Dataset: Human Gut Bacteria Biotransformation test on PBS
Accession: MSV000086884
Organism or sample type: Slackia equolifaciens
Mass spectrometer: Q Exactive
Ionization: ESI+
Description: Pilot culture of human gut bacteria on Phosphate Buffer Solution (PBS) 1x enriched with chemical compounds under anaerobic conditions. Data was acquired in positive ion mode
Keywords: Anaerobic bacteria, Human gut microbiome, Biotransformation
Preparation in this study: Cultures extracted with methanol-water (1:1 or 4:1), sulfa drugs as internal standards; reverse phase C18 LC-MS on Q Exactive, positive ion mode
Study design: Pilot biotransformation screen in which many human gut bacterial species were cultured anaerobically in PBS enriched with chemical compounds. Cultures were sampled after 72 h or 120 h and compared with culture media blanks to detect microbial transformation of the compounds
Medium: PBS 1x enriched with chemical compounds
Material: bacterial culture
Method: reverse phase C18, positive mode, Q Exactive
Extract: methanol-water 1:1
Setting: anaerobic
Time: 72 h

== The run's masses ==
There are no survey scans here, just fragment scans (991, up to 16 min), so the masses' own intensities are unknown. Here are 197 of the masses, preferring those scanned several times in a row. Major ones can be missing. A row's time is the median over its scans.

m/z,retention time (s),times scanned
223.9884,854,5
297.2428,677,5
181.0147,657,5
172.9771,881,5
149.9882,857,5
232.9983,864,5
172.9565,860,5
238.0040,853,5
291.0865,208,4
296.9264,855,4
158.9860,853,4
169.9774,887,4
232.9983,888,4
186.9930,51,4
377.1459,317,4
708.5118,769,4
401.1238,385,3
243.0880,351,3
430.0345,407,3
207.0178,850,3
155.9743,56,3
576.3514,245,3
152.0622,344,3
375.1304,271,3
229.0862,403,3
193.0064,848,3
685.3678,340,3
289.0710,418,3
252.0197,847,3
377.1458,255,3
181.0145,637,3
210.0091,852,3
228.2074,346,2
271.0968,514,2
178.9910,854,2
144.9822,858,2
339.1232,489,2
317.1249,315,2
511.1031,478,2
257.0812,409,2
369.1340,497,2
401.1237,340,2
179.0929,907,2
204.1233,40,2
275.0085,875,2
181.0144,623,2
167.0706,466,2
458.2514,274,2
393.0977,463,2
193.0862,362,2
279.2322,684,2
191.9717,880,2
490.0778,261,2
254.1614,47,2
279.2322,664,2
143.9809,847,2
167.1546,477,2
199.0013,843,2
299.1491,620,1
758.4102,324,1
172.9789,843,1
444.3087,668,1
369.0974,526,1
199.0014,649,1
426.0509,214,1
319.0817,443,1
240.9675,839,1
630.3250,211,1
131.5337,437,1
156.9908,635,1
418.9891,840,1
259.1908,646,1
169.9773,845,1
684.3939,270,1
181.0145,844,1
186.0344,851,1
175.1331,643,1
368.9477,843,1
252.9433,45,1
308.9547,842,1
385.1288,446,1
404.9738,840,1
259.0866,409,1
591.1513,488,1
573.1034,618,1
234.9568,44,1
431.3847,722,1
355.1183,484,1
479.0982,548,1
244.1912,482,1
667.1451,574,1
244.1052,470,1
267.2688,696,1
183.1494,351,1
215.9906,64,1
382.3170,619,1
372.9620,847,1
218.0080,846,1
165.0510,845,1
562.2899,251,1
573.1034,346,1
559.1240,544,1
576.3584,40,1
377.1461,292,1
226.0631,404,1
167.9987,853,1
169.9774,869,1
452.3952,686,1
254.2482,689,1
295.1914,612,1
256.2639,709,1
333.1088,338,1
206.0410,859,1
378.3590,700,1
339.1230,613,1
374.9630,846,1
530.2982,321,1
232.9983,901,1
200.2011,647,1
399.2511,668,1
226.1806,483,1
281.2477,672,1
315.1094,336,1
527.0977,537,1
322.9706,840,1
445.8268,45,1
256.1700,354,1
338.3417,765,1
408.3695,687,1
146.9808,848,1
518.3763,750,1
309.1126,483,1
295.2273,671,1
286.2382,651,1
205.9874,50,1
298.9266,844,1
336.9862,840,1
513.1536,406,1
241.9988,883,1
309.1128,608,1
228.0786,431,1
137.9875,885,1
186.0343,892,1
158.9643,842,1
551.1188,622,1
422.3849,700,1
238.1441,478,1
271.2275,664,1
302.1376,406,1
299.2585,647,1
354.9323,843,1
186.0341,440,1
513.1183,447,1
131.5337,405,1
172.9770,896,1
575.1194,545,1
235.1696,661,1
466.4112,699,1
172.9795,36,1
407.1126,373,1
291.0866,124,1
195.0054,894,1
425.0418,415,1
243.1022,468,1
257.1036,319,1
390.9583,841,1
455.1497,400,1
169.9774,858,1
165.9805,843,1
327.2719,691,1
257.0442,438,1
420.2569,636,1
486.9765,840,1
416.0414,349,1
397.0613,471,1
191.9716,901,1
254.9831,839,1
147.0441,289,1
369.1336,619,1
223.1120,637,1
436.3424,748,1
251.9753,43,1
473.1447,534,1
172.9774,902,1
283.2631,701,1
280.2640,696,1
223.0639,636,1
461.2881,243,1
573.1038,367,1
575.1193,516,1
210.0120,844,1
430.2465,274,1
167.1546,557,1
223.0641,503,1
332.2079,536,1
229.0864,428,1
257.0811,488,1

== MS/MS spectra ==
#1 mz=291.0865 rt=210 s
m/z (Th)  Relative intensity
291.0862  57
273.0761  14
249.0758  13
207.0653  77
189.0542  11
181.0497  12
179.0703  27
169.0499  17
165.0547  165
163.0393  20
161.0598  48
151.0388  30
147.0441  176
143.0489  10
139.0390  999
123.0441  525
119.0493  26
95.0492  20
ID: epicatechin, C15H14O6, [M+H]+, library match (level 2). SMILES C1(O)Cc2c(O)cc(O)cc2OC1c1ccc(O)c(O)c1 The spectrum does not separate it from 3`,4,4`,5,7-Pentahydroxyflavan (Oc1cc(O)c2c(c1)OC(c1ccc(O)c(O)c1)CC2O).
Fragment ions:
- 95.0492 C6H7O+
- 119.0493 C8H7O+
- 123.0441 C7H7O2+
- 139.0390 C7H7O3+
- 143.0489 C10H7O+
- 147.0441 C9H7O2+
- 151.0388 C8H7O3+
- 161.0598 C10H9O2+
- 163.0393 C9H7O3+
- 165.0547 C9H9O3+
- 169.0499 C8H9O4+
- 179.0703 C10H11O3+
- 181.0497 C9H9O4+
- 189.0542 C11H9O3+
- 207.0653 C11H11O4+
- 249.0758 C13H13O5+
- 273.0761 C15H13O5+
- 291.0862 C15H15O6+ precursor

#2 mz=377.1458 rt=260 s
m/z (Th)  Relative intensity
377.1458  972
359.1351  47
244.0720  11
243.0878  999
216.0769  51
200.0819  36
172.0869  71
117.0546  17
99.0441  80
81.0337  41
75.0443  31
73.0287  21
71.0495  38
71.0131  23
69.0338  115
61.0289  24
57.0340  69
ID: Riboflavin, C17H20N4O6, [M+H]+, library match (level 2). SMILES Cc1cc2nc3c(=O)[nH]c(=O)nc-3n(CC(O)C(O)C(O)CO)c2cc1C.
Fragment ions:
- 57.0340 C3H5O+
- 61.0289 C2H5O2+
- 69.0338 C4H5O+
- 71.0131 C3H3O2+
- 71.0495 C4H7O+
- 73.0287 C3H5O2+
- 75.0443 C3H7O2+
- 81.0337 C5H5O+
- 99.0441 C5H7O2+
- 117.0546 C5H9O3+
- 172.0869 C10H10N3+
- 200.0819 C11H10N3O+
- 216.0769 C11H10N3O2+
- 243.0878 C12H11N4O2+ from *n1c2nc(=O)[nH]c(=O)c-2nc2cc(C)c(C)cc21
- 359.1351 C17H19N4O5+
- 377.1458 C17H21N4O6+ precursor

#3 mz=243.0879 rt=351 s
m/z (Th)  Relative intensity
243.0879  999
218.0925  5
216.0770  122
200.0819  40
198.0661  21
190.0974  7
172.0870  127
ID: Putatively lumichrome (C12H10N4O2, [M+H]+): Cc1cc2nc3nc(O)nc(O)c3nc2cc1C.
Fragment ions:
- 172.0870 C10H10N3+
- 198.0661 C11H8N3O+
- 200.0819 C11H10N3O+
- 216.0770 C11H10N3O2+
- 243.0879 C12H11N4O2+ precursor

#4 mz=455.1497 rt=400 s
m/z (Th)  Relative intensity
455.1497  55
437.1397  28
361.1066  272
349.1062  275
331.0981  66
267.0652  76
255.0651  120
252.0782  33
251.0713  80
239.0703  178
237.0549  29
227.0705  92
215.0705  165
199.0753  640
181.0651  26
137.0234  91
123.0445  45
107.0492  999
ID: C28H22O6, seen as [M+H]+. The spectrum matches epsilon-viniferin, Oc1ccc(C=Cc2cc(O)cc3c2C(c2cc(O)cc(O)c2)C(c2ccc(O)cc2)O3)cc1 (MSI level 2).
Fragment ions:
- 107.0492 C7H7O+
- 123.0445 C7H7O2+
- 137.0234 C7H5O3+
- 199.0753 C13H11O2+
- 215.0705 C13H11O3+
- 227.0705 C14H11O3+
- 239.0703 C15H11O3+
- 251.0713 C16H11O3+
- 255.0651 C15H11O4+
- 267.0652 C16H11O4+
- 349.1062 C21H17O5+
- 361.1066 C22H17O5+
- 455.1497 C28H23O6+ precursor

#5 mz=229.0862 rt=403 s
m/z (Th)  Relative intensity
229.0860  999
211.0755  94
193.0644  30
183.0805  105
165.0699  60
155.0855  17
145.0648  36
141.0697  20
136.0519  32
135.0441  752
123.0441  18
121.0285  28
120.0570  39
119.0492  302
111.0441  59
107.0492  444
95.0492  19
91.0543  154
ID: Likely O=C1C=C(C=Cc2ccc(O)cc2)C=C(O)C1 (C14H12O3, [M+H]+).
Candidates for C14H12O3 [M+H]+, with the chance of each:
- 0.75 O=C1C=C(C=Cc2ccc(O)cc2)C=C(O)C1
- 0.25 something else
Fragment ions:
- 91.0543 C7H7+ benzyl/tropylium
- 107.0492 C7H7O+
- 111.0441 C6H7O2+ from *C1=CC(=O)CC(O)=C1
- 119.0492 C8H7O+ from *C=Cc1ccc(O)cc1
- 135.0441 C8H7O2+ from *C=CC1=CC(=O)CC(O)=C1
- 145.0648 C10H9O+
- 165.0699 C13H9+
- 183.0805 C13H11O+
- 211.0755 C14H11O2+
- 229.0860 C14H13O3+ precursor

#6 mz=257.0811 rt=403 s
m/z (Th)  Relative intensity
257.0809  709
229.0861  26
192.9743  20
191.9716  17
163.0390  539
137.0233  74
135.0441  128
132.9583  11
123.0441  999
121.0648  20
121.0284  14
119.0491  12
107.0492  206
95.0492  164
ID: [M+H]+, C15H12O4, O=C1c2ccc(O)cc2OCC1c1ccc(O)cc1, Dihydrodaidzein [level 2].
Fragment ions:
- 95.0492 C6H7O+ from *c1ccc(O)cc1
- 107.0492 C7H7O+
- 121.0284 C7H5O2+
- 121.0648 C8H9O+
- 123.0441 C7H7O2+
- 135.0441 C8H7O2+
- 137.0233 C7H5O3+
- 163.0390 C9H7O3+ from *C1COc2cc(O)ccc2C1=O
- 229.0861 C14H13O3+
- 257.0809 C15H13O4+ precursor

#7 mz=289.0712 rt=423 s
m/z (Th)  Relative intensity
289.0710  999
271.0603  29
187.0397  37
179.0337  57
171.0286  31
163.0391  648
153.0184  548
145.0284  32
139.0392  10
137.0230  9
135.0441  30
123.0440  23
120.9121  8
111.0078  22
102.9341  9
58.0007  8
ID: Eriodictyol, C15H12O6, [M+H]+, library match (level 2). SMILES Oc1ccc(C2CC(=O)c3c(O)cc(O)cc3O2)cc1O Could also be O=C1c2cc(O)cc(O)c2OCC1c1ccc(O)c(O)c1.
Fragment ions:
- 111.0078 C5H3O3+
- 123.0440 C7H7O2+
- 135.0441 C8H7O2+
- 139.0392 C7H7O3+
- 145.0284 C9H5O2+
- 153.0184 C7H5O4+
- 163.0391 C9H7O3+
- 171.0286 C7H7O5+
- 179.0337 C9H7O4+
- 187.0397 C11H7O3+
- 271.0603 C15H11O5+
- 289.0710 C15H13O6+ precursor

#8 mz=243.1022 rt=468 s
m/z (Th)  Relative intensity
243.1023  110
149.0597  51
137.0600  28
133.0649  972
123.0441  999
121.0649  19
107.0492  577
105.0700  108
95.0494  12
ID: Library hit: Equol; C15H14O3; [M+H]+; Oc1ccc(C2COc3cc(O)ccc3C2)cc1.
Fragment ions:
- 105.0700 C8H9+
- 107.0492 C7H7O+ hydroxybenzyl
- 121.0649 C8H9O+
- 123.0441 C7H7O2+
- 133.0649 C9H9O+
- 137.0600 C8H9O2+
- 149.0597 C9H9O2+ from *C1COc2cc(O)ccc2C1
- 243.1023 C15H15O3+ precursor

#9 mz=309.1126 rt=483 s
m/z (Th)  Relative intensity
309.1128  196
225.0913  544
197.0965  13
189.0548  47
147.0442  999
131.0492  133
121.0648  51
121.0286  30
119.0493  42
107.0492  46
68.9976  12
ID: Neutral formula C19H16O4 ([M+H]+); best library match Bisdemethoxycurcumin, SMILES O=C(C=Cc1ccc(O)cc1)CC(=O)C=Cc1ccc(O)cc1. Could also be 5-hydroxy-1,7-bis(4-hydroxyphenyl)hepta-1,4,6-trien-3-one (O=C(C=Cc1ccc(O)cc1)C=C(O)C=Cc1ccc(O)cc1).
Fragment ions:
- 68.9976 C3HO2+
- 107.0492 C7H7O+
- 119.0493 C8H7O+
- 121.0286 C7H5O2+
- 121.0648 C8H9O+
- 131.0492 C9H7O+
- 147.0442 C9H7O2+
- 189.0548 C11H9O3+
- 197.0965 C14H13O+
- 225.0913 C15H13O2+
- 309.1128 C19H17O4+ precursor

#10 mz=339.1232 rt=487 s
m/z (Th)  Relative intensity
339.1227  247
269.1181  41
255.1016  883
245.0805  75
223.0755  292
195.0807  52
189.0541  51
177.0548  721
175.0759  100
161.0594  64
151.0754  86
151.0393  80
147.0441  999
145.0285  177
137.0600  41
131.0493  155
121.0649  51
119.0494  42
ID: Neutral formula C20H18O5 ([M+H]+); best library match Demethoxycurcumin, SMILES COc1cc(C=CC(=O)CC(=O)C=Cc2ccc(O)cc2)ccc1O.
Fragment ions:
- 119.0494 C8H7O+ from *C=Cc1ccc(O)cc1
- 121.0649 C8H9O+ from *C=Cc1ccc(O)cc1
- 131.0493 C9H7O+
- 137.0600 C8H9O2+
- 145.0285 C9H5O2+
- 147.0441 C9H7O2+ coumaroyl acylium
- 151.0393 C8H7O3+
- 151.0754 C9H11O2+
- 161.0594 C10H9O2+ from *CC(=O)C=Cc1ccc(O)cc1
- 175.0759 C11H11O2+
- 177.0548 C10H9O3+ feruloyl acylium
- 189.0541 C11H9O3+
- 195.0807 C14H11O+
- 223.0755 C15H11O2+
- 255.1016 C16H15O3+
- 269.1181 C17H17O3+
- 339.1227 C20H19O5+ precursor

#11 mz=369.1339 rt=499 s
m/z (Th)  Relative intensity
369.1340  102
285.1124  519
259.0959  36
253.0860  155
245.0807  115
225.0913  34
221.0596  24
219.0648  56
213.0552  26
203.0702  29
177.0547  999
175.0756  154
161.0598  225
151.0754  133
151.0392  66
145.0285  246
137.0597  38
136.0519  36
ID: [M+H]+ of curcumin (C21H20O6); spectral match. c1(C=CC(=O)CC(=O)C=Cc2ccc(O)c(OC)c2)ccc(O)c(OC)c1 Alternative with the same formula: COc1ccc(C=CC(=O)CC(=O)C=Cc2cccc(O)c2OC)cc1O.
Fragment ions:
- 137.0597 C8H9O2+
- 145.0285 C9H5O2+
- 151.0392 C8H7O3+
- 151.0754 C9H11O2+
- 161.0598 C10H9O2+
- 175.0756 C11H11O2+
- 177.0547 C10H9O3+
- 203.0702 C12H11O3+
- 213.0552 C13H9O3+
- 219.0648 C12H11O4+
- 221.0596 C15H9O2+
- 225.0913 C15H13O2+
- 245.0807 C14H13O4+
- 253.0860 C16H13O3+
- 259.0959 C15H15O4+
- 285.1124 C17H17O4+
- 369.1340 C21H21O6+ precursor

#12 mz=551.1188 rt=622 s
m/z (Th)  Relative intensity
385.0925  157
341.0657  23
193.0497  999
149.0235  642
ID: Likely O=C(O)c1ccc(C(=O)OCCOC(=O)c2ccc(C(=O)OCCOC(=O)c3ccc(C(=O)O)cc3)cc2)cc1 (C28H22O12, [M+H]+). Class: Carboxylic acids and derivatives.
Candidates for C28H22O12 [M+H]+, with the chance of each:
- 0.74 O=C(O)c1ccc(C(=O)OCCOC(=O)c2ccc(C(=O)OCCOC(=O)c3ccc(C(=O)O)cc3)cc2)cc1
- 0.26 something else
Fragment ions:
- 149.0235 C8H5O3+ from *C(=O)c1ccc(C(=O)O)cc1
- 193.0497 C10H9O4+ from *CCOC(=O)c1ccc(C(=O)O)cc1
- 385.0925 C20H17O8+ from *CCOC(=O)c1ccc(C(=O)OCCOC(=O)c2ccc(C(=O)O)cc2)cc1

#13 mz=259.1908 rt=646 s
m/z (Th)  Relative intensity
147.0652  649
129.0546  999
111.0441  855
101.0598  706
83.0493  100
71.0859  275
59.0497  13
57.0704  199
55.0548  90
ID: Likely Mono(2-ethylhexyl) adipate, CCCCC(CC)COC(=O)CCCCC(=O)O or a close isomer (C14H26O4, [M+H]+). Class: Fatty Acyls.
Candidates for C14H26O4 [M+H]+, with the chance of each:
- 0.40 Mono(2-ethylhexyl) adipate, CCCCC(CC)COC(=O)CCCCC(=O)O
- 0.04 Diisobutyl adipate, CC(C)COC(=O)CCCCC(=O)OCC(C)C
- 0.56 something else
Fragment ions:
- 55.0548 C4H7+
- 57.0704 C4H9+
- 71.0859 C5H11+
- 83.0493 C5H7O+
- 101.0598 C5H9O2+
- 111.0441 C6H7O2+
- 129.0546 C6H9O3+
- 147.0652 C6H11O4+

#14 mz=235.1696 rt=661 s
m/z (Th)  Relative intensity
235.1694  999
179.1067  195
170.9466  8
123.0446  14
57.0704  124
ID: Likely 3,5-Ditert-butyl-4-hydroxybenzaldehyde, CC(C)(C)c1cc(C=O)cc(C(C)(C)C)c1O (C15H22O2, [M+H]+).
Candidates for C15H22O2 [M+H]+, with the chance of each:
- 0.88 3,5-Ditert-butyl-4-hydroxybenzaldehyde, CC(C)(C)c1cc(C=O)cc(C(C)(C)C)c1O
- 0.06 3,5-Di-tert-butylsalicylaldehyde, CC(C)(C)c1cc(C=O)c(O)c(C(C)(C)C)c1
- 0.06 something else
Fragment ions:
- 57.0704 C4H9+ from *C(C)(C)C
- 123.0446 C7H7O2+
- 179.1067 C11H15O2+ from *c1cc(C=O)cc(C(C)(C)C)c1O
- 235.1694 C15H23O2+ precursor

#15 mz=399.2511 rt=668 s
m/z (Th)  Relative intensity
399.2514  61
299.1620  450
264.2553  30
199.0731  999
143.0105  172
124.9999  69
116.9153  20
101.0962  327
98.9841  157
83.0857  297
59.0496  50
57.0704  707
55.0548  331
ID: C18H39O7P, seen as [M+H]+; assigned to Tri(butoxyethyl)phosphate, CCCCOCCOP(=O)(OCCOCCCC)OCCOCCCC. Class: Organic phosphoric acids and derivatives.
Candidates for C18H39O7P [M+H]+, with the chance of each:
- 0.97 Tri(butoxyethyl)phosphate, CCCCOCCOP(=O)(OCCOCCCC)OCCOCCCC
- 0.03 something else
Fragment ions:
- 55.0548 C4H7+
- 57.0704 C4H9+ from *CCCC
- 59.0496 C3H7O+
- 83.0857 C6H11+
- 98.9841 H4O4P+
- 101.0962 C6H13O+ from *CCOCCCC
- 124.9999 C2H6O4P+
- 143.0105 C2H8O5P+
- 199.0731 C6H16O5P+
- 299.1620 C12H28O6P+ from *OP(=O)(OCCOCCCC)OCCOCCCC
- 399.2514 C18H40O7P+ precursor

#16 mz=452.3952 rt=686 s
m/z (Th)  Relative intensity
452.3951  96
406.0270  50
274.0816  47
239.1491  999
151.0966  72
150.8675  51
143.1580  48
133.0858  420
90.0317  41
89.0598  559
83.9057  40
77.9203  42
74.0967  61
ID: Likely CCCCCCCCCCCCCCOCCOCCOCCOCCOCCO or a close isomer (C24H50O6, [M+NH4]+). Class: Organooxygen compounds.
Fragment ions:
- 151.0966 C6H15O4+
- 239.1491 C10H23O6+
- 452.3951 C24H54NO6+ precursor

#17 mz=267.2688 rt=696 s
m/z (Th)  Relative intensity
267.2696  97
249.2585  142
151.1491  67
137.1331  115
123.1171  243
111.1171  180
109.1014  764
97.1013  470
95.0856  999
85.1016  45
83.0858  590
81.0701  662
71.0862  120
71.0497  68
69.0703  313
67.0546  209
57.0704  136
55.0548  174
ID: A weak lead: FOH 18:2, C18H34O, [M+H]+.
Fragment ions:
- 55.0548 C4H7+
- 57.0704 C4H9+
- 67.0546 C5H7+
- 69.0703 C5H9+
- 71.0497 C4H7O+
- 71.0862 C5H11+
- 81.0701 C6H9+
- 83.0858 C6H11+
- 85.1016 C6H13+
- 95.0856 C7H11+
- 97.1013 C7H13+
- 109.1014 C8H13+
- 111.1171 C8H15+
- 123.1171 C9H15+
- 137.1331 C10H17+
- 151.1491 C11H19+
- 249.2585 C18H33+
- 267.2696 C18H35O+ precursor

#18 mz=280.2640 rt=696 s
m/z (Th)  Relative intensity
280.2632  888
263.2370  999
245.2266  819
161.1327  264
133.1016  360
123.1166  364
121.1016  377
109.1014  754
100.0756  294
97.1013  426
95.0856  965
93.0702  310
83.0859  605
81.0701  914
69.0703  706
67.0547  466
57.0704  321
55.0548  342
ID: A weak lead: FA 18:2 amide, C18H33NO, [M+H]+.
Fragment ions:
- 55.0548 C4H7+
- 57.0704 C4H9+
- 67.0547 C5H7+
- 69.0703 C5H9+
- 81.0701 C6H9+
- 83.0859 C6H11+
- 93.0702 C7H9+
- 95.0856 C7H11+
- 97.1013 C7H13+
- 100.0756 C5H10NO+
- 109.1014 C8H13+
- 121.1016 C9H13+
- 123.1166 C9H15+
- 133.1016 C10H13+
- 245.2266 C18H29+
- 263.2370 C18H31O+
- 280.2632 C18H34NO+ precursor

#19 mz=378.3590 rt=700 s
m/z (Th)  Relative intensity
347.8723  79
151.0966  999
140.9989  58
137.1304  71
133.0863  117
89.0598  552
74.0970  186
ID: Tentatively 2-[2-(2-pentadecoxyethoxy)ethoxy]ethanol, CCCCCCCCCCCCCCCOCCOCCOCCO or a related isomer (C21H44O4, [M+NH4]+).
Fragment ions:
- 151.0966 C6H15O4+

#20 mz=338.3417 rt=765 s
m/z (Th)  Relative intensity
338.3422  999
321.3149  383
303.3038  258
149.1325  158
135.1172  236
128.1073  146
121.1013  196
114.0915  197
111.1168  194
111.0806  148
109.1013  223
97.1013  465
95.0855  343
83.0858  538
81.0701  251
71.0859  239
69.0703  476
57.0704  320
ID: [M+H]+ of FA 22:1 amide, C22H43NO; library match, given at the level the spectrum supports. Double-bond position and branching are not determined.
Fragment ions:
- 57.0704 C4H9+
- 69.0703 C5H9+
- 71.0859 C5H11+
- 81.0701 C6H9+
- 83.0858 C6H11+
- 95.0855 C7H11+
- 97.1013 C7H13+
- 109.1013 C8H13+
- 111.0806 C7H11O+
- 111.1168 C8H15+
- 114.0915 C6H12NO+
- 121.1013 C9H13+
- 128.1073 C7H14NO+
- 135.1172 C10H15+
- 149.1325 C11H17+
- 303.3038 C22H39+
- 321.3149 C22H41O+
- 338.3422 C22H44NO+ precursor

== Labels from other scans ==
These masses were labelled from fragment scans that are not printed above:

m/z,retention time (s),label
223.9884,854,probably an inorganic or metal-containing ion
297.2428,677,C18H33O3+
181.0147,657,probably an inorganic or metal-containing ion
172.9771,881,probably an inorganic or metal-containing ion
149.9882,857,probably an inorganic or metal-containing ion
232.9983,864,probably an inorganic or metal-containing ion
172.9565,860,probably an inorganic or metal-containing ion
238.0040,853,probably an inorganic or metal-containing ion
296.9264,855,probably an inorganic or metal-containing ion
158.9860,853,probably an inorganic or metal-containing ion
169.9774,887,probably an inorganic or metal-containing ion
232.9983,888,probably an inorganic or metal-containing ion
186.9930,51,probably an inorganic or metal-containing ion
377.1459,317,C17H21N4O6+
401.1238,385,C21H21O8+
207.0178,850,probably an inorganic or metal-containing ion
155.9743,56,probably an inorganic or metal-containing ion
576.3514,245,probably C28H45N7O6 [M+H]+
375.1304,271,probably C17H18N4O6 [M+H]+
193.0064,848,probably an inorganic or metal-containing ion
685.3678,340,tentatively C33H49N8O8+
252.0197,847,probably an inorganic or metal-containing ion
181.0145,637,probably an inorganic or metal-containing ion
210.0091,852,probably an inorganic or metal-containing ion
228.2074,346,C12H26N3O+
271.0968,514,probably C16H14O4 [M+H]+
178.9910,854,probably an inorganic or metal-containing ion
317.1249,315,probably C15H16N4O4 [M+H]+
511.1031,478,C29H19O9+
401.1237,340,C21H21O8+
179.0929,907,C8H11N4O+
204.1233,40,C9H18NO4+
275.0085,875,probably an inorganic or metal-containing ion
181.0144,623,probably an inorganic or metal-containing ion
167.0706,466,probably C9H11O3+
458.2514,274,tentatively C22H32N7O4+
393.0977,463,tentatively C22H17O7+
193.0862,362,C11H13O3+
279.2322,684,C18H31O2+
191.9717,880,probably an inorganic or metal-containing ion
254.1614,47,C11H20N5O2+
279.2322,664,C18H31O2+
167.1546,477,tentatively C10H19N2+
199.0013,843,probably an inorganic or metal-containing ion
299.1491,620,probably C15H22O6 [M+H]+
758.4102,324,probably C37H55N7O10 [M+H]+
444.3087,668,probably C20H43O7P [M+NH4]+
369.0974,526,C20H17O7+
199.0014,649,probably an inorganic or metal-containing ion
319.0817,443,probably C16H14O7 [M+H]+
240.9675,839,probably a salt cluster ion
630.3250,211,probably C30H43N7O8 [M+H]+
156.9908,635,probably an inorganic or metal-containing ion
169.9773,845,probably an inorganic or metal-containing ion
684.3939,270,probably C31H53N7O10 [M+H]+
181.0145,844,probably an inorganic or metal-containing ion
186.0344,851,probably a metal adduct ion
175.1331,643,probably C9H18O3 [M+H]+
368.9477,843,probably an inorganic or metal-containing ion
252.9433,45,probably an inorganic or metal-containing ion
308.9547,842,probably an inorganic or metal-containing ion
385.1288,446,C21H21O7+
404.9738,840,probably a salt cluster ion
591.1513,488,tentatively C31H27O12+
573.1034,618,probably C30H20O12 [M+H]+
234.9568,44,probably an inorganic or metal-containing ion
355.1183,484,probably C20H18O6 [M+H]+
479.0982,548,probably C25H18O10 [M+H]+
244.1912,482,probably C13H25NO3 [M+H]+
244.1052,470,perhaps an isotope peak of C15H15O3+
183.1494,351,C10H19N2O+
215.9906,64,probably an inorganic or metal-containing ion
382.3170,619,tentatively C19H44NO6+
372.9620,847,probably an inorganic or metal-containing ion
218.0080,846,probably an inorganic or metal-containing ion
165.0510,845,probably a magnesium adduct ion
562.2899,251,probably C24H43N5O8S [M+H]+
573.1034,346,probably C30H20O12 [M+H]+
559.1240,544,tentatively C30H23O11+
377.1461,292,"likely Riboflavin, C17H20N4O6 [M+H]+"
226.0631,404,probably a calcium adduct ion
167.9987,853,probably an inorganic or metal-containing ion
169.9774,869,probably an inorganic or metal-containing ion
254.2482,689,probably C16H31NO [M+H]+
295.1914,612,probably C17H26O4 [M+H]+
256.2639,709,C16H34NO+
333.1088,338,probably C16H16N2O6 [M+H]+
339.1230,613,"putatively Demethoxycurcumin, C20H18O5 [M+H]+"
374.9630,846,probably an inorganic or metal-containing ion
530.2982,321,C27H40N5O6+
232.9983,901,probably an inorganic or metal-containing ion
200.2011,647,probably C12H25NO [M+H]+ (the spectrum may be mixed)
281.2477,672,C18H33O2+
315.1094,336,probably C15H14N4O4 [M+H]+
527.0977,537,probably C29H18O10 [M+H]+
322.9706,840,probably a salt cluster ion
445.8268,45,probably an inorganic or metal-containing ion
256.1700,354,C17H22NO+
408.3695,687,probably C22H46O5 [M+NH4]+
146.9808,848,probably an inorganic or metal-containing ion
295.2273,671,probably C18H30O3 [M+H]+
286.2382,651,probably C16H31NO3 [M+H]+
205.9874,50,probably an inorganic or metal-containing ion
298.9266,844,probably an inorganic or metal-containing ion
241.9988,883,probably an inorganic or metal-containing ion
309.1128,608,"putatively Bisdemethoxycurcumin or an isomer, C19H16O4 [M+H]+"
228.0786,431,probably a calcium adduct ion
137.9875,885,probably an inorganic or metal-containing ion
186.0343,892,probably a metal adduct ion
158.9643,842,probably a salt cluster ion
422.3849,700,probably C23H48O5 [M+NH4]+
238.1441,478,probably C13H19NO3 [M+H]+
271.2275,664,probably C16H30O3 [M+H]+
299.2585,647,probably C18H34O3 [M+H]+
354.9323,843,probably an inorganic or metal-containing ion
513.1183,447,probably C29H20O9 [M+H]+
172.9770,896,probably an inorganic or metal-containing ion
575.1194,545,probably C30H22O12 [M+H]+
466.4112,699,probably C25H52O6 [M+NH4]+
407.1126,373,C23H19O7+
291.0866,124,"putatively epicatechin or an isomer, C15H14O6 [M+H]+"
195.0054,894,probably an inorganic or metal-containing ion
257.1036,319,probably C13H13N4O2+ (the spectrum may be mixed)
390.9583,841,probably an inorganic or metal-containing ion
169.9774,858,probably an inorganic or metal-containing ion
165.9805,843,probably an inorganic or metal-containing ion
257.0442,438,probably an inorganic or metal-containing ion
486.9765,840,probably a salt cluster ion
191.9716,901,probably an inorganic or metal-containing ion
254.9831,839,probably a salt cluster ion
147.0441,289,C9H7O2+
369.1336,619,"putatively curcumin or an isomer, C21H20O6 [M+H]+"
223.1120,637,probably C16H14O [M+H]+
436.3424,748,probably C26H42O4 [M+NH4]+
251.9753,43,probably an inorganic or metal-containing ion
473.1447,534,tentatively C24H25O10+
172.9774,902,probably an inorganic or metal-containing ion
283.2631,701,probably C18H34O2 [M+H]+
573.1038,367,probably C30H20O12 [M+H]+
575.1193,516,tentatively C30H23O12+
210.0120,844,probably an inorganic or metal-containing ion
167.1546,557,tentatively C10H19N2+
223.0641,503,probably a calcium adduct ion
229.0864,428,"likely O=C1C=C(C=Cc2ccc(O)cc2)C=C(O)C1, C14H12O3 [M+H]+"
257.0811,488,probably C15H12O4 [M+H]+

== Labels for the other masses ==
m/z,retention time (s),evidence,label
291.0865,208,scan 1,"putatively epicatechin or an isomer, C15H14O6 [M+H]+"
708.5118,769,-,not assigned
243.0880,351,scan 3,"putatively lumichrome, C12H10N4O2 [M+H]+"
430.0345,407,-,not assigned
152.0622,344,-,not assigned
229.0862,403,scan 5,"likely O=C1C=C(C=Cc2ccc(O)cc2)C=C(O)C1, C14H12O3 [M+H]+"
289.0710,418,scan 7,"putatively Eriodictyol or an isomer, C15H12O6 [M+H]+"
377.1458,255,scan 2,"putatively Riboflavin, C17H20N4O6 [M+H]+"
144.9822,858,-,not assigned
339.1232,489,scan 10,"putatively Demethoxycurcumin, C20H18O5 [M+H]+"
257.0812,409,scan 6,"putatively Dihydrodaidzein, C15H12O4 [M+H]+"
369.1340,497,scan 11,"putatively curcumin or an isomer, C21H20O6 [M+H]+"
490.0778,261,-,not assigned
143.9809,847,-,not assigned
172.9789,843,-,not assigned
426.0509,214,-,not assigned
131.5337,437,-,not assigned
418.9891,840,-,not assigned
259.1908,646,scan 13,"likely Mono(2-ethylhexyl) adipate or an isomer, C14H26O4 [M+H]+, usually a lab contaminant"
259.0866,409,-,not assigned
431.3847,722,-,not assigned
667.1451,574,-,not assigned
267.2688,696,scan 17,"tentatively FOH 18:2, C18H34O [M+H]+"
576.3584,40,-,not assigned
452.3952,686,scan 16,"likely CCCCCCCCCCCCCCOCCOCCOCCOCCOCCO or an isomer, C24H50O6 [M+NH4]+, usually a lab contaminant"
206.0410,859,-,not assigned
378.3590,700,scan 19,"tentatively 2-[2-(2-pentadecoxyethoxy)ethoxy]ethanol or an isomer, C21H44O4 [M+NH4]+, usually a lab contaminant"
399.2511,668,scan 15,"Tri(butoxyethyl)phosphate, C18H39O7P [M+H]+, usually a lab contaminant"
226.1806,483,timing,probably [M+H-H2O]+ of the molecule that gives 244.1912 (C13H25NO3)
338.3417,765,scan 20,"putatively FA 22:1 amide, C22H43NO [M+H]+, usually a lab contaminant"
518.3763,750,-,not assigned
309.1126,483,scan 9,"putatively Bisdemethoxycurcumin or an isomer, C19H16O4 [M+H]+"
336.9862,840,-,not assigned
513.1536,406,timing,probably [2M+H]+ of the molecule that gives 257.0812 (putatively Dihydrodaidzein)
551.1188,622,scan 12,"likely O=C(O)c1ccc(C(=O)OCCOC(=O)c2ccc(C(=O)OCCOC(=O)c3ccc(C(=O)O)cc3)cc2)cc1, C28H22O12 [M+H]+, usually a lab contaminant"
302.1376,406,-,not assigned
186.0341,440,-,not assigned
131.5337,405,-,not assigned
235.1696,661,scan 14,"likely 3,5-Ditert-butyl-4-hydroxybenzaldehyde, C15H22O2 [M+H]+, usually a lab contaminant"
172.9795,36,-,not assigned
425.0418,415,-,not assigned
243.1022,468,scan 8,"putatively Equol, C15H14O3 [M+H]+"
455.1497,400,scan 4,"putatively epsilon-viniferin, C28H22O6 [M+H]+"
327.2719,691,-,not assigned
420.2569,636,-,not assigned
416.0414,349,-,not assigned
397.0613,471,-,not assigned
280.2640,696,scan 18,"tentatively FA 18:2 amide, C18H33NO [M+H]+"
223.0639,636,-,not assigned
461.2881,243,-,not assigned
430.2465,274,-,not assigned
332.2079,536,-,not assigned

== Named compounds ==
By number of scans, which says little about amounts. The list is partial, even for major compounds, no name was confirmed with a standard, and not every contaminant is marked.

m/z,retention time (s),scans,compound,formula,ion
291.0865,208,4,putatively epicatechin or an isomer,C15H14O6,[M+H]+
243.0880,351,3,putatively lumichrome,C12H10N4O2,[M+H]+
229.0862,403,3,likely O=C1C=C(C=Cc2ccc(O)cc2)C=C(O)C1,C14H12O3,[M+H]+
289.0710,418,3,putatively Eriodictyol or an isomer,C15H12O6,[M+H]+
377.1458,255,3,putatively Riboflavin,C17H20N4O6,[M+H]+
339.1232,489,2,putatively Demethoxycurcumin,C20H18O5,[M+H]+
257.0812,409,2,putatively Dihydrodaidzein,C15H12O4,[M+H]+
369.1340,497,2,putatively curcumin or an isomer,C21H20O6,[M+H]+
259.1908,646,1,"likely Mono(2-ethylhexyl) adipate or an isomer, usually a lab contaminant",C14H26O4,[M+H]+
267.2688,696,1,tentatively FOH 18:2,C18H34O,[M+H]+
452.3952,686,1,"likely CCCCCCCCCCCCCCOCCOCCOCCOCCOCCO or an isomer, usually a lab contaminant",C24H50O6,[M+NH4]+
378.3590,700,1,"tentatively 2-[2-(2-pentadecoxyethoxy)ethoxy]ethanol or an isomer, usually a lab contaminant",C21H44O4,[M+NH4]+
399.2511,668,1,"Tri(butoxyethyl)phosphate, usually a lab contaminant",C18H39O7P,[M+H]+
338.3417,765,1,"putatively FA 22:1 amide, usually a lab contaminant",C22H43NO,[M+H]+
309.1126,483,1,putatively Bisdemethoxycurcumin or an isomer,C19H16O4,[M+H]+
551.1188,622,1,"likely O=C(O)c1ccc(C(=O)OCCOC(=O)c2ccc(C(=O)OCCOC(=O)c3ccc(C(=O)O)cc3)cc2)cc1, usually a lab contaminant",C28H22O12,[M+H]+
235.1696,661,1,"likely 3,5-Ditert-butyl-4-hydroxybenzaldehyde, usually a lab contaminant",C15H22O2,[M+H]+
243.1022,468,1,putatively Equol,C15H14O3,[M+H]+
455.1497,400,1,putatively epsilon-viniferin,C28H22O6,[M+H]+
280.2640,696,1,tentatively FA 18:2 amide,C18H33NO,[M+H]+